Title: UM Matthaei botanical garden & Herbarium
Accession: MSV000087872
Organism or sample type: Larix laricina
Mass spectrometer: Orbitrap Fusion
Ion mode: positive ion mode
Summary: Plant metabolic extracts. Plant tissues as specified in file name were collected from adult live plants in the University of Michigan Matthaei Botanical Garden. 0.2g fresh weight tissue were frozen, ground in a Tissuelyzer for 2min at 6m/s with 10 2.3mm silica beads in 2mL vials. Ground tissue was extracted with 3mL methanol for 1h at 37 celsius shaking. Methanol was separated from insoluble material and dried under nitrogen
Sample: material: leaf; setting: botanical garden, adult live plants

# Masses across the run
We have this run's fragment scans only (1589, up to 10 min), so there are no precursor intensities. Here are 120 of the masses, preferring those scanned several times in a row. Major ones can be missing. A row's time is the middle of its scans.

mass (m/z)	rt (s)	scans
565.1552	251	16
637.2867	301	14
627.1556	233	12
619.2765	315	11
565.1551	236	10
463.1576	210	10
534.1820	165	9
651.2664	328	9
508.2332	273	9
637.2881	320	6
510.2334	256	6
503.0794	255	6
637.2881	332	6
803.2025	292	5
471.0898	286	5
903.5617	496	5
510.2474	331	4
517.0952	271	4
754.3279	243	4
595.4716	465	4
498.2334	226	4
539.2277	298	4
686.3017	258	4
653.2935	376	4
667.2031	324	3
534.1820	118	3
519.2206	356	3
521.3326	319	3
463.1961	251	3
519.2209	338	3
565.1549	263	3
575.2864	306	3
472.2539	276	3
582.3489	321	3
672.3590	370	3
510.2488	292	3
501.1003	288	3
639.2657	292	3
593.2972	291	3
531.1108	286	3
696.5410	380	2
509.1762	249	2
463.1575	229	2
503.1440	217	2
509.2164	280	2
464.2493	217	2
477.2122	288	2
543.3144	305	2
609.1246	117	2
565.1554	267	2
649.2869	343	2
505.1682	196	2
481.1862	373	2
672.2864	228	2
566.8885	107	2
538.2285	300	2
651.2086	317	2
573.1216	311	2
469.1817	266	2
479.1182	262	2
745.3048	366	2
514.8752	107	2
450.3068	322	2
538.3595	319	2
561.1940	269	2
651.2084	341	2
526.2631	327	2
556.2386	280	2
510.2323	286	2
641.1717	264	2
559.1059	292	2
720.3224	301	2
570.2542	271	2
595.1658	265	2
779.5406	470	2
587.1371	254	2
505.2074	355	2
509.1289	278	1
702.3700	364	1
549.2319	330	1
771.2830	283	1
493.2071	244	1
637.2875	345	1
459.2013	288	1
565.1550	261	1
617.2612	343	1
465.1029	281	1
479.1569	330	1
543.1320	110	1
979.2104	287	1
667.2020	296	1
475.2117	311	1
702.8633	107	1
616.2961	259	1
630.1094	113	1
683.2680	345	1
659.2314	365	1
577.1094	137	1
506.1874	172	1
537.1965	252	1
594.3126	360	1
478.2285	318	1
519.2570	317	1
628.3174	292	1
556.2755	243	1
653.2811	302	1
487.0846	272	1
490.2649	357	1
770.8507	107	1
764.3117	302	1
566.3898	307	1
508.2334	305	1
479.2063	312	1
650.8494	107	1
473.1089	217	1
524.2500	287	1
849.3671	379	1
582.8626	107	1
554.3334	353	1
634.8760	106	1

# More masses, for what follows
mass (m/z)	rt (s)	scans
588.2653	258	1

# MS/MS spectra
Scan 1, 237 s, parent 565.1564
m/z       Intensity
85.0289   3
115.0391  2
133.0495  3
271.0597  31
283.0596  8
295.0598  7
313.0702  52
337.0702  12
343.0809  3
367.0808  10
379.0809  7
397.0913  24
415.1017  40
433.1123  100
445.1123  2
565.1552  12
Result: Ion C26H29O14+, likely [M+H]+ of C26H28O14; structure open.
Chance of each structure for C26H28O14 [M+H]+:
- O=c1cc(-c2ccc(O)cc2)oc2c(C3OC(CO)C(O)C(O)C3OC3OCC(O)C(O)C3O)c(O)cc(O)c12 (34%)
- Isovitexin 2''-O-arabinoside, O=c1cc(-c2ccc(O)cc2)oc2cc(O)c(C3OC(CO)C(O)C(O)C3OC3OCC(O)C(O)C3O)c(O)c12 (13%)
- something else (53%)
Peaks:
- 271.0597 C15H11O5+
- 283.0596 C16H11O5+
- 295.0598 C17H11O5+
- 313.0702 C17H13O6+
- 337.0702 C19H13O6+
- 367.0808 C20H15O7+ (C6H14O7 lost)
- 397.0913 C21H17O8+ (C5H12O6 lost)
- 415.1017 C21H19O9+ (C5H10O5 lost)
- 433.1123 C21H21O10+ (C5H8O4 lost)
- 565.1552 precursor

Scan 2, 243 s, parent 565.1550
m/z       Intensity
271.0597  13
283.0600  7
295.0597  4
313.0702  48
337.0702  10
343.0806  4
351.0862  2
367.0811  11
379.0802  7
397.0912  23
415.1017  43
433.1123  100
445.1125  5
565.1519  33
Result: Ion C26H29O14+, likely [M+H]+ of C26H28O14; structure open.
Chance of each structure for C26H28O14 [M+H]+:
- O=c1cc(-c2ccc(O)cc2)oc2c(C3OC(CO)C(O)C(O)C3OC3OCC(O)C(O)C3O)c(O)cc(O)c12 (34%)
- Isovitexin 2''-O-arabinoside, O=c1cc(-c2ccc(O)cc2)oc2cc(O)c(C3OC(CO)C(O)C(O)C3OC3OCC(O)C(O)C3O)c(O)c12 (13%)
- something else (53%)
Peaks:
- 271.0597 C15H11O5+
- 283.0600 C16H11O5+
- 295.0597 C17H11O5+
- 313.0702 C17H13O6+
- 337.0702 C19H13O6+
- 367.0811 C20H15O7+ (C6H14O7 lost)
- 397.0912 C21H17O8+ (C5H12O6 lost)
- 415.1017 C21H19O9+ (C5H10O5 lost)
- 433.1123 C21H21O10+ (C5H8O4 lost)
- 445.1125 C22H21O10+ (C4H8O4 lost)
- 565.1519 precursor

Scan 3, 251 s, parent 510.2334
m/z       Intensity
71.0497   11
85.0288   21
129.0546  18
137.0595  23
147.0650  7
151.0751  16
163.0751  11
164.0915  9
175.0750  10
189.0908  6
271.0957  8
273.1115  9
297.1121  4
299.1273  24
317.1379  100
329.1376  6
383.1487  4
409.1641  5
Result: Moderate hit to Massonianoside B, COc1cc(C2Oc3c(O)cc(CCCO)cc3C2CO)ccc1OC1OC(C)C(O)C(O)C1O; C25H32O10 as [M+NH4]+. The formula is firmer than the structure.
Peaks:
- 71.0497 C4H7O+
- 85.0288 C4H5O2+
- 129.0546 C6H9O3+
- 137.0595 C8H9O2+
- 147.0650 C6H11O4+
- 151.0751 C9H11O2+
- 163.0751 C10H11O2+
- 164.0915 C6H14NO4+
- 175.0750 C11H11O2+
- 189.0908 C12H13O2+
- 271.0957 C16H15O4+
- 273.1115 C16H17O4+
- 299.1273 C18H19O4+
- 317.1379 C18H21O5+ (C7H15NO5 lost)

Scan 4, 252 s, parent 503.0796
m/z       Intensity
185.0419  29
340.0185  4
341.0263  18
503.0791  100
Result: Tentatively Myricetin-3-O-galactoside, O=c1c(OC2OC(CO)C(O)C(O)C2O)c(-c2cc(O)c(O)c(O)c2)oc2cc(O)cc(O)c12 or a related isomer (C21H20O13, [M+Na]+).
Peaks:
- 185.0419 C6H10NaO5+
- 340.0185 C15H9NaO8+•
- 341.0263 C15H10NaO8+ (C6H10O5 lost)
- 503.0791 precursor

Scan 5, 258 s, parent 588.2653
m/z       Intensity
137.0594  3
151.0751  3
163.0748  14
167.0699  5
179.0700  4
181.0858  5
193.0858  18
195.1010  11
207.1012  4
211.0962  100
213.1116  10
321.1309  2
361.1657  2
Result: Tentatively COc1cc(C(O)C(CO)Oc2c(OC)cc(CCCO)cc2OC)ccc1OC1OC(CO)C(O)C(O)C1O or a related isomer (C27H38O13, [M+NH4]+). Likely class: Lignan glycosides.
Peaks:
- 163.0748 C10H11O2+
- 167.0699 C9H11O3+
- 179.0700 C10H11O3+
- 181.0858 C10H13O3+
- 193.0858 C11H13O3+
- 195.1010 C11H15O3+
- 207.1012 C12H15O3+
- 211.0962 C11H15O4+
- 213.1116 C11H17O4+

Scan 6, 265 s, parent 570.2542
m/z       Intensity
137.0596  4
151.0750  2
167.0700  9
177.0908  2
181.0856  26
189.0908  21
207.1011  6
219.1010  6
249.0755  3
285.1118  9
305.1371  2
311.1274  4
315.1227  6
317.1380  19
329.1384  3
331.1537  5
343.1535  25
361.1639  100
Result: Tentatively COc1cc(C2Oc3c(OC)cc(CCCO)cc3C2COC2OC(CO)C(O)C(O)C2O)cc(OC)c1O or a related isomer (C27H36O12, [M+NH4]+). Likely class: 2-arylbenzofuran flavonoids.
Peaks:
- 167.0700 C9H11O3+
- 181.0856 C10H13O3+
- 189.0908 C12H13O2+
- 207.1011 C12H15O3+
- 219.1010 C13H15O3+
- 285.1118 C17H17O4+
- 311.1274 C19H19O4+
- 315.1227 C18H19O5+
- 317.1380 C18H21O5+
- 331.1537 C19H23O5+
- 343.1535 C20H23O5+
- 361.1639 C20H25O6+

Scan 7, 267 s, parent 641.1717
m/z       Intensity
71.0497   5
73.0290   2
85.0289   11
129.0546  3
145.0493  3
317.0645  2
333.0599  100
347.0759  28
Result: Tentatively COc1cc2oc(-c3ccc(O)c(O)c3)c(OC3OC(COC4OC(C)C(O)C(O)C4O)C(O)C(O)C3O)c(=O)c2c(O)c1O or a related isomer (C28H32O17, [M+H]+). Likely class: Flavonoids.
Peaks:
- 71.0497 C4H7O+
- 85.0289 C4H5O2+
- 333.0599 C16H13O8+
- 347.0759 C17H15O8+

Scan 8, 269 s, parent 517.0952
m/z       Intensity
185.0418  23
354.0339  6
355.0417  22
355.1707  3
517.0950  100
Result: Tentatively Laricitrin 3-O-glucoside, COc1cc(-c2oc3cc(O)cc(O)c3c(=O)c2OC2OC(CO)C(O)C(O)C2O)cc(O)c1O or a related isomer (C22H22O13, [M+Na]+). Likely class: Flavonoids.
Chance of each structure for C22H22O13 [M+Na]+:
- Laricitrin 3-O-glucoside, COc1cc(-c2oc3cc(O)cc(O)c3c(=O)c2OC2OC(CO)C(O)C(O)C2O)cc(O)c1O (10%)
- COc1c(O)cc2oc(-c3ccc(O)c(O)c3)c(OC3OC(CO)C(O)C(O)C3O)c(=O)c2c1O (3%)
- something else (87%)
Peaks:
- 185.0418 C6H10NaO5+
- 354.0339 C16H11NaO8+•
- 355.0417 C16H12NaO8+ (C6H10O5 lost)
- 517.0950 precursor

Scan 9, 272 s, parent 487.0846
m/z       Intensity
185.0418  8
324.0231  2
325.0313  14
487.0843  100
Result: Tentatively Hyperoside, O=c1c(OC2OC(CO)C(O)C(O)C2O)c(-c2ccc(O)c(O)c2)oc2cc(O)cc(O)c12 or a related isomer (C21H20O12, [M+Na]+).
Peaks:
- 185.0418 C6H10NaO5+
- 324.0231 C15H9NaO7+•
- 325.0313 C15H10NaO7+ (C6H10O5 lost)
- 487.0843 precursor

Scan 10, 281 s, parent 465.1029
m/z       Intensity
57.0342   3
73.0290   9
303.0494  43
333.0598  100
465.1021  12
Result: C21H20O12, seen as [M+H]+. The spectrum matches Qercetin3'-glucoside, O=c1c(O)c(-c2ccc(O)c(OC3OC(CO)C(O)C(O)C3O)c2)oc2cc(O)cc(O)c12 (MSI level 2). Stereochemistry is not determined.
Peaks:
- 57.0342 C3H5O+
- 73.0290 C3H5O2+
- 303.0494 C15H11O7+ (C6H10O5 lost)
- 333.0598 C16H13O8+ (C5H8O4 lost)
- 465.1021 precursor

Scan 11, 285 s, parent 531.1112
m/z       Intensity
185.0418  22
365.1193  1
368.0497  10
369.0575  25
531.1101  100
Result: Likely Syringetin-3-O-glucoside, COc1cc(-c2oc3cc(O)cc(O)c3c(=O)c2OC2OC(CO)C(O)C(O)C2O)cc(OC)c1O or a close isomer (C23H24O13, [M+Na]+).
Chance of each structure for C23H24O13 [M+Na]+:
- Syringetin-3-O-glucoside, COc1cc(-c2oc3cc(O)cc(O)c3c(=O)c2OC2OC(CO)C(O)C(O)C2O)cc(OC)c1O (8%)
- eupatolitin 3-glucoside, COc1cc2oc(-c3ccc(O)c(O)c3)c(OC3OC(CO)C(O)C(O)C3O)c(=O)c2c(O)c1OC (4%)
- something else (88%)
Peaks:
- 185.0418 C6H10NaO5+
- 368.0497 C17H13NaO8+•
- 369.0575 C17H14NaO8+ (C6H10O5 lost)
- 531.1101 precursor

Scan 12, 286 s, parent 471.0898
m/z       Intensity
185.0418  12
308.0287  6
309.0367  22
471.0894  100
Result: Likely Kaempferol-3-O-glucoside, O=c1c(OC2OC(CO)C(O)C(O)C2O)c(-c2ccc(O)cc2)oc2cc(O)cc(O)c12 or a close isomer (C21H20O11, [M+Na]+).
Peaks:
- 185.0418 C6H10NaO5+
- 308.0287 C15H9NaO6+•
- 309.0367 C15H10NaO6+ (C6H10O5 lost)
- 471.0894 precursor

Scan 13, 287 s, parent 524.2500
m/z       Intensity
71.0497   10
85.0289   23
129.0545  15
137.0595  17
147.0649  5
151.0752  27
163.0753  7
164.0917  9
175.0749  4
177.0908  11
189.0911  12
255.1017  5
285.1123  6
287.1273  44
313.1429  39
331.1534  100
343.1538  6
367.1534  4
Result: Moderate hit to Icariside E4, COc1cc(C2Oc3c(OC)cc(CCCO)cc3C2CO)ccc1OC1OC(C)C(O)C(O)C1O; C26H34O10 as [M+NH4]+. The formula is firmer than the structure.
Peaks:
- 71.0497 C4H7O+
- 85.0289 C4H5O2+
- 129.0545 C6H9O3+
- 137.0595 C8H9O2+
- 147.0649 C6H11O4+
- 151.0752 C9H11O2+
- 163.0753 C10H11O2+
- 164.0917 C6H14NO4+
- 175.0749 C11H11O2+
- 177.0908 C11H13O2+
- 287.1273 C17H19O4+
- 313.1429 C19H21O4+
- 331.1534 C19H23O5+ (C7H15NO5 lost)
- 343.1538 C20H23O5+ (C6H15NO5 lost)

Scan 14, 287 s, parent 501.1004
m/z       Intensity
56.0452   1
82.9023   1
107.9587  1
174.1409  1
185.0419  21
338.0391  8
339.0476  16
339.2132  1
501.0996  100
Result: Tentatively Isorhamnetin-3-O-glucoside, COc1cc(-c2oc3cc(O)cc(O)c3c(=O)c2OC2OC(CO)C(O)C(O)C2O)ccc1O or a related isomer (C22H22O12, [M+Na]+). Likely class: Flavonoids.
Peaks:
- 185.0419 C6H10NaO5+
- 338.0391 C16H11NaO7+•
- 339.0476 C16H12NaO7+ (C6H10O5 lost)
- 501.0996 precursor

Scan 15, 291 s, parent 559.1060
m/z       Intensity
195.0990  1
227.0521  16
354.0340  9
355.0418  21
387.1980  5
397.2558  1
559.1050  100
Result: Tentatively Laricitrin 3-(6''-acetylglucoside), COc1cc(-c2oc3cc(O)cc(O)c3c(=O)c2OC2OC(COC(C)=O)C(O)C(O)C2O)cc(O)c1O or a related isomer (C24H24O14, [M+Na]+).
Chance of each structure for C24H24O14 [M+Na]+:
- Laricitrin 3-(6''-acetylglucoside), COc1cc(-c2oc3cc(O)cc(O)c3c(=O)c2OC2OC(COC(C)=O)C(O)C(O)C2O)cc(O)c1O (13%)
- COc1c(O)cc2oc(-c3ccc(O)c(O)c3)c(OC3OC(CO)C(O)C(O)C3OC(C)=O)c(=O)c2c1O (3%)
- something else (84%)
Peaks:
- 227.0521 C8H12NaO6+
- 354.0340 C16H11NaO8+•
- 355.0418 C16H12NaO8+
- 559.1050 precursor

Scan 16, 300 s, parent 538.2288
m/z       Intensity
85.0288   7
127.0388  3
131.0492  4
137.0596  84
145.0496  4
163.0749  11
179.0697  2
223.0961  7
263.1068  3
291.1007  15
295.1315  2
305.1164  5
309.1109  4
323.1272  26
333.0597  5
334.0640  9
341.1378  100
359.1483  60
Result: Tentatively Matairesinoside, COc1cc(CC2COC(=O)C2Cc2ccc(OC3OC(CO)C(O)C(O)C3O)c(OC)c2)ccc1O or a related isomer (C26H32O11, [M+NH4]+).
Peaks:
- 85.0288 C4H5O2+
- 131.0492 C9H7O+
- 137.0596 C8H9O2+
- 163.0749 C10H11O2+
- 223.0961 C12H15O4+
- 291.1007 C19H15O3+
- 333.0597 C16H13O8+
- 341.1378 C20H21O5+ (C6H15NO6 lost)
- 359.1483 C20H23O6+ (C6H13NO5 lost)

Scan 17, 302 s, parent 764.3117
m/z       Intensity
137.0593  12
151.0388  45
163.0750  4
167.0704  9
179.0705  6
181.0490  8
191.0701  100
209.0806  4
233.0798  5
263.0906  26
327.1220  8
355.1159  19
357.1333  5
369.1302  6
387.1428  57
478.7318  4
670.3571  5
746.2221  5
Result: Tentatively COc1cc(C2OC(c3cc(OC)c(OC(CO)C(O)c4ccc(OC5OC(CO)C(O)C(O)C5O)c(OC)c4)c(OC)c3)C3COCC23)ccc1O or a related isomer (C37H46O16, [M+NH4]+). Likely class: Lignan glycosides.
Peaks:
- 137.0593 C8H9O2+
- 151.0388 C8H7O3+
- 163.0750 C10H11O2+
- 167.0704 C9H11O3+
- 179.0705 C10H11O3+
- 181.0490 C9H9O4+
- 191.0701 C11H11O3+
- 209.0806 C11H13O4+
- 263.0906 C14H15O5+
- 327.1220 C19H19O5+
- 357.1333 C20H21O6+
- 387.1428 C21H23O7+

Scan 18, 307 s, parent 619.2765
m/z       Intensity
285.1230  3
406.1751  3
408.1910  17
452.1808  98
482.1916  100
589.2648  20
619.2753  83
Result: Ion C33H39N4O8+, likely [M+H]+ of C33H38N4O8; structure open.
Peaks:
- 408.1910 C23H26N3O4+
- 452.1808 C24H26N3O6+ (C9H13NO2 lost)
- 482.1916 C25H28N3O7+ (C8H11NO lost)
- 589.2648 C32H37N4O7+ (CH2O lost)
- 619.2753 precursor

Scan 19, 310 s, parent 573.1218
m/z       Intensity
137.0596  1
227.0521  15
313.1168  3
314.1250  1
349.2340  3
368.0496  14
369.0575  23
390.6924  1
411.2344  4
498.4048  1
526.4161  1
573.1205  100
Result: Tentatively Syringetin 3-(6''-acetylglucoside), COc1cc(-c2oc3cc(O)cc(O)c3c(=O)c2OC2OC(COC(C)=O)C(O)C(O)C2O)cc(OC)c1O or a related isomer (C25H26O14, [M+Na]+).
Chance of each structure for C25H26O14 [M+Na]+:
- Syringetin 3-(6''-acetylglucoside), COc1cc(-c2oc3cc(O)cc(O)c3c(=O)c2OC2OC(COC(C)=O)C(O)C(O)C2O)cc(OC)c1O (21%)
- something else (79%)
Peaks:
- 227.0521 C8H12NaO6+
- 368.0496 C17H13NaO8+•
- 369.0575 C17H14NaO8+
- 573.1205 precursor

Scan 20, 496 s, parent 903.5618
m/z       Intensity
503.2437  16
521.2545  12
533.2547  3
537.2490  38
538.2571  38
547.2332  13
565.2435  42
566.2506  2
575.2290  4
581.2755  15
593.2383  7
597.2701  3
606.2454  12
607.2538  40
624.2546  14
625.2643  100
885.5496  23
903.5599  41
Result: Tentatively C=Cc1c(C)c2cc3nc(c4c5nc(cc6[nH]c(cc1[nH]2)c(C)c6CC)C(C)=C5C(=O)OC4(O)C(=O)OC)C(CCC(=O)OCC=C(C)CCCC(C)CCCC(C)CCCC(C)C)C3C or a related isomer (C55H74N4O7, [M+H]+).
Peaks:
- 537.2490 C32H33N4O4+
- 547.2332 C33H31N4O4+
- 565.2435 C33H33N4O5+
- 581.2755 C34H37N4O5+
- 593.2383 C34H33N4O6+
- 606.2454 C35H34N4O6+•
- 607.2538 C35H35N4O6+
- 625.2643 C35H37N4O7+
- 885.5496 C55H73N4O6+ (H2O lost)
- 903.5599 precursor

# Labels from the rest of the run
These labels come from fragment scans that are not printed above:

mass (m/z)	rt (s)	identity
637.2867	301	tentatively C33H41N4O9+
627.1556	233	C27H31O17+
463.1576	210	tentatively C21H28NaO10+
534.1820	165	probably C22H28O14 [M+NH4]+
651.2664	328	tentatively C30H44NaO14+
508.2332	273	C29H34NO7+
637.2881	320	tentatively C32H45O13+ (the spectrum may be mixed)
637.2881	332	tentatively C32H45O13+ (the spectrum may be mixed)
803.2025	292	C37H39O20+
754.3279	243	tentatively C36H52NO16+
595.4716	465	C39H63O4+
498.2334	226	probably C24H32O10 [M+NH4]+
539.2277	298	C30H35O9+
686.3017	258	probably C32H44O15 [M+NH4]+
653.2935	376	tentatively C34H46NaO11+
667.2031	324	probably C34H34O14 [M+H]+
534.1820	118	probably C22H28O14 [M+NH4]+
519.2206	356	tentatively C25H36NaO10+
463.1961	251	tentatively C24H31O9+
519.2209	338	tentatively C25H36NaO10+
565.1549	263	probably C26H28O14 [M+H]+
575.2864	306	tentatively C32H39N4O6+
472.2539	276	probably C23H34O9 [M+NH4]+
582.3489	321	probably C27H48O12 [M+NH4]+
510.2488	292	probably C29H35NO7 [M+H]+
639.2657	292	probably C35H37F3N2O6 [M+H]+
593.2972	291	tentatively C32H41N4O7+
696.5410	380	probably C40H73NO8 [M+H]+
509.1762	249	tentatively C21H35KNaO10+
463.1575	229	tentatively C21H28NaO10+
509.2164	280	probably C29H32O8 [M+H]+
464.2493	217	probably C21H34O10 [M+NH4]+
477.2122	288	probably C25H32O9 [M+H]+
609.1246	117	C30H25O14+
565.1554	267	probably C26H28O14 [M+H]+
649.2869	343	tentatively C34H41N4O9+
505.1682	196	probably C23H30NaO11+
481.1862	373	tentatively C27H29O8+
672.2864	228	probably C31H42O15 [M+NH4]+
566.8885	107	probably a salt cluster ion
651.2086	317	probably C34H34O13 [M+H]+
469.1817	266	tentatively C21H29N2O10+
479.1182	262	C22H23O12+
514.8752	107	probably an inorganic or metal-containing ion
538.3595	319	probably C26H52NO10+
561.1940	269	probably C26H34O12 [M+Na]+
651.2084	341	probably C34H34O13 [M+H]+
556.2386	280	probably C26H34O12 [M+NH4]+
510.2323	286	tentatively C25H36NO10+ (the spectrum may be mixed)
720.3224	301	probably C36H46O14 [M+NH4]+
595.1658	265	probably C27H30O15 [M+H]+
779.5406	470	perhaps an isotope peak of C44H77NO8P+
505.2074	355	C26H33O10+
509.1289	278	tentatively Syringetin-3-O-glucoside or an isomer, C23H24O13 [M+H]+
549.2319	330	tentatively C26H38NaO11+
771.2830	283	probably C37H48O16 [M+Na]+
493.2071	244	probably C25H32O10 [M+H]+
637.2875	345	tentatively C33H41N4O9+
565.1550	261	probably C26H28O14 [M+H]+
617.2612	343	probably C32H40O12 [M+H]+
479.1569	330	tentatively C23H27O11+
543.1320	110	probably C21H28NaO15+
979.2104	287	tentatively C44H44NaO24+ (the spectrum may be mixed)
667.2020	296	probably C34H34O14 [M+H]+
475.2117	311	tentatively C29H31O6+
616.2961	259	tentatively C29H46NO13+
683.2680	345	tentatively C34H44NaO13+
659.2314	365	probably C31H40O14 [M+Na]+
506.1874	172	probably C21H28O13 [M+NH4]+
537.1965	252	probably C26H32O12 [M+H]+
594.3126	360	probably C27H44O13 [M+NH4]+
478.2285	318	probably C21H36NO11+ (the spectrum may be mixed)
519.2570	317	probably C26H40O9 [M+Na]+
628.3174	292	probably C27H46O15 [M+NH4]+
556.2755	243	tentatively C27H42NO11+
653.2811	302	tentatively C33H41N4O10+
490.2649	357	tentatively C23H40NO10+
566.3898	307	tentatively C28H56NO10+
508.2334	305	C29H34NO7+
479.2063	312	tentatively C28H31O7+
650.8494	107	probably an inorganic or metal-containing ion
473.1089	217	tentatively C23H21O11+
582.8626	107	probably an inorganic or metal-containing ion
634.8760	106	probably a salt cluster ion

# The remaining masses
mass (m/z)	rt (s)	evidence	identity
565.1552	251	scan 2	probably C26H28O14 [M+H]+
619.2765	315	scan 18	probably C33H38N4O8 [M+H]+
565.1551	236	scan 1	probably C26H28O14 [M+H]+
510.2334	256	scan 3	tentatively Massonianoside B or an isomer, C25H32O10 [M+NH4]+
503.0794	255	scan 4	tentatively Myricetin-3-O-galactoside or an isomer, C21H20O13 [M+Na]+
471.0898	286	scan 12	likely Kaempferol-3-O-glucoside or an isomer, C21H20O11 [M+Na]+
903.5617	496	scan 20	tentatively C=Cc1c(C)c2cc3nc(c4c5nc(cc6[nH]c(cc1[nH]2)c(C)c6CC)C(C)=C5C(=O)OC4(O)C(=O)OC)C(CCC(=O)OCC=C(C)CCCC(C)CCCC(C)CCCC(C)C)C3C or an isomer, C55H74N4O7 [M+H]+
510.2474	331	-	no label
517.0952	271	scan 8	tentatively Laricitrin 3-O-glucoside or an isomer, C22H22O13 [M+Na]+
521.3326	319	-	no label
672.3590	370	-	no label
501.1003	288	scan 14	tentatively Isorhamnetin-3-O-glucoside or an isomer, C22H22O12 [M+Na]+
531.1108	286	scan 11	likely Syringetin-3-O-glucoside or an isomer, C23H24O13 [M+Na]+
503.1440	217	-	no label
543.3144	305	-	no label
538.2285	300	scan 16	tentatively Matairesinoside or an isomer, C26H32O11 [M+NH4]+
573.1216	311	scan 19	tentatively Syringetin 3-(6''-acetylglucoside) or an isomer, C25H26O14 [M+Na]+
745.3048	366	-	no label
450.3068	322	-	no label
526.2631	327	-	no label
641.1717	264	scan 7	tentatively COc1cc2oc(-c3ccc(O)c(O)c3)c(OC3OC(COC4OC(C)C(O)C(O)C4O)C(O)C(O)C3O)c(=O)c2c(O)c1O or an isomer, C28H32O17 [M+H]+
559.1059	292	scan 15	tentatively Laricitrin 3-(6''-acetylglucoside) or an isomer, C24H24O14 [M+Na]+
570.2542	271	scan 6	tentatively COc1cc(C2Oc3c(OC)cc(CCCO)cc3C2COC2OC(CO)C(O)C(O)C2O)cc(OC)c1O or an isomer, C27H36O12 [M+NH4]+
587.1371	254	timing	probably [M+Na]+ of the molecule that gives 565.1552 (C26H28O14)
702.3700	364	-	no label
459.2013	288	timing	probably [M+H-H2O]+ of the molecule that gives 477.2122 (C25H32O9)
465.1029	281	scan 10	putatively Qercetin3'-glucoside or an isomer, C21H20O12 [M+H]+
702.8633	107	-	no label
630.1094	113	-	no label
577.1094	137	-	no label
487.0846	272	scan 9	tentatively Hyperoside or an isomer, C21H20O12 [M+Na]+
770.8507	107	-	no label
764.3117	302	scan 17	tentatively COc1cc(C2OC(c3cc(OC)c(OC(CO)C(O)c4ccc(OC5OC(CO)C(O)C(O)C5O)c(OC)c4)c(OC)c3)C3COCC23)ccc1O or an isomer, C37H46O16 [M+NH4]+
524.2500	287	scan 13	tentatively Icariside E4 or an isomer, C26H34O10 [M+NH4]+
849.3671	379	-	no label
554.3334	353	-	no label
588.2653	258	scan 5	tentatively COc1cc(C(O)C(CO)Oc2c(OC)cc(CCCO)cc2OC)ccc1OC1OC(CO)C(O)C(O)C1O or an isomer, C27H38O13 [M+NH4]+

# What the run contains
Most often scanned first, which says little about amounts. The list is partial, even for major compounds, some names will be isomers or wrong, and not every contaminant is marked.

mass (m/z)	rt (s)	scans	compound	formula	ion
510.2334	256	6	tentatively Massonianoside B or an isomer	C25H32O10	[M+NH4]+
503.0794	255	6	tentatively Myricetin-3-O-galactoside or an isomer	C21H20O13	[M+Na]+
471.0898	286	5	likely Kaempferol-3-O-glucoside or an isomer	C21H20O11	[M+Na]+
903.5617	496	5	tentatively C=Cc1c(C)c2cc3nc(c4c5nc(cc6[nH]c(cc1[nH]2)c(C)c6CC)C(C)=C5C(=O)OC4(O)C(=O)OC)C(CCC(=O)OCC=C(C)CCCC(C)CCCC(C)CCCC(C)C)C3C or an isomer	C55H74N4O7	[M+H]+
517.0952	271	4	tentatively Laricitrin 3-O-glucoside or an isomer	C22H22O13	[M+Na]+
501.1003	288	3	tentatively Isorhamnetin-3-O-glucoside or an isomer	C22H22O12	[M+Na]+
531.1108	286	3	likely Syringetin-3-O-glucoside or an isomer	C23H24O13	[M+Na]+
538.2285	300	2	tentatively Matairesinoside or an isomer	C26H32O11	[M+NH4]+
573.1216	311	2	tentatively Syringetin 3-(6''-acetylglucoside) or an isomer	C25H26O14	[M+Na]+
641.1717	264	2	tentatively COc1cc2oc(-c3ccc(O)c(O)c3)c(OC3OC(COC4OC(C)C(O)C(O)C4O)C(O)C(O)C3O)c(=O)c2c(O)c1O or an isomer	C28H32O17	[M+H]+
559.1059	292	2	tentatively Laricitrin 3-(6''-acetylglucoside) or an isomer	C24H24O14	[M+Na]+
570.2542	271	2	tentatively COc1cc(C2Oc3c(OC)cc(CCCO)cc3C2COC2OC(CO)C(O)C(O)C2O)cc(OC)c1O or an isomer	C27H36O12	[M+NH4]+
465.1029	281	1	putatively Qercetin3'-glucoside or an isomer	C21H20O12	[M+H]+
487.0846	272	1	tentatively Hyperoside or an isomer	C21H20O12	[M+Na]+
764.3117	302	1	tentatively COc1cc(C2OC(c3cc(OC)c(OC(CO)C(O)c4ccc(OC5OC(CO)C(O)C(O)C5O)c(OC)c4)c(OC)c3)C3COCC23)ccc1O or an isomer	C37H46O16	[M+NH4]+
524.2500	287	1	tentatively Icariside E4 or an isomer	C26H34O10	[M+NH4]+
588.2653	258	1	tentatively COc1cc(C(O)C(CO)Oc2c(OC)cc(CCCO)cc2OC)ccc1OC1OC(CO)C(O)C(O)C1O or an isomer	C27H38O13	[M+NH4]+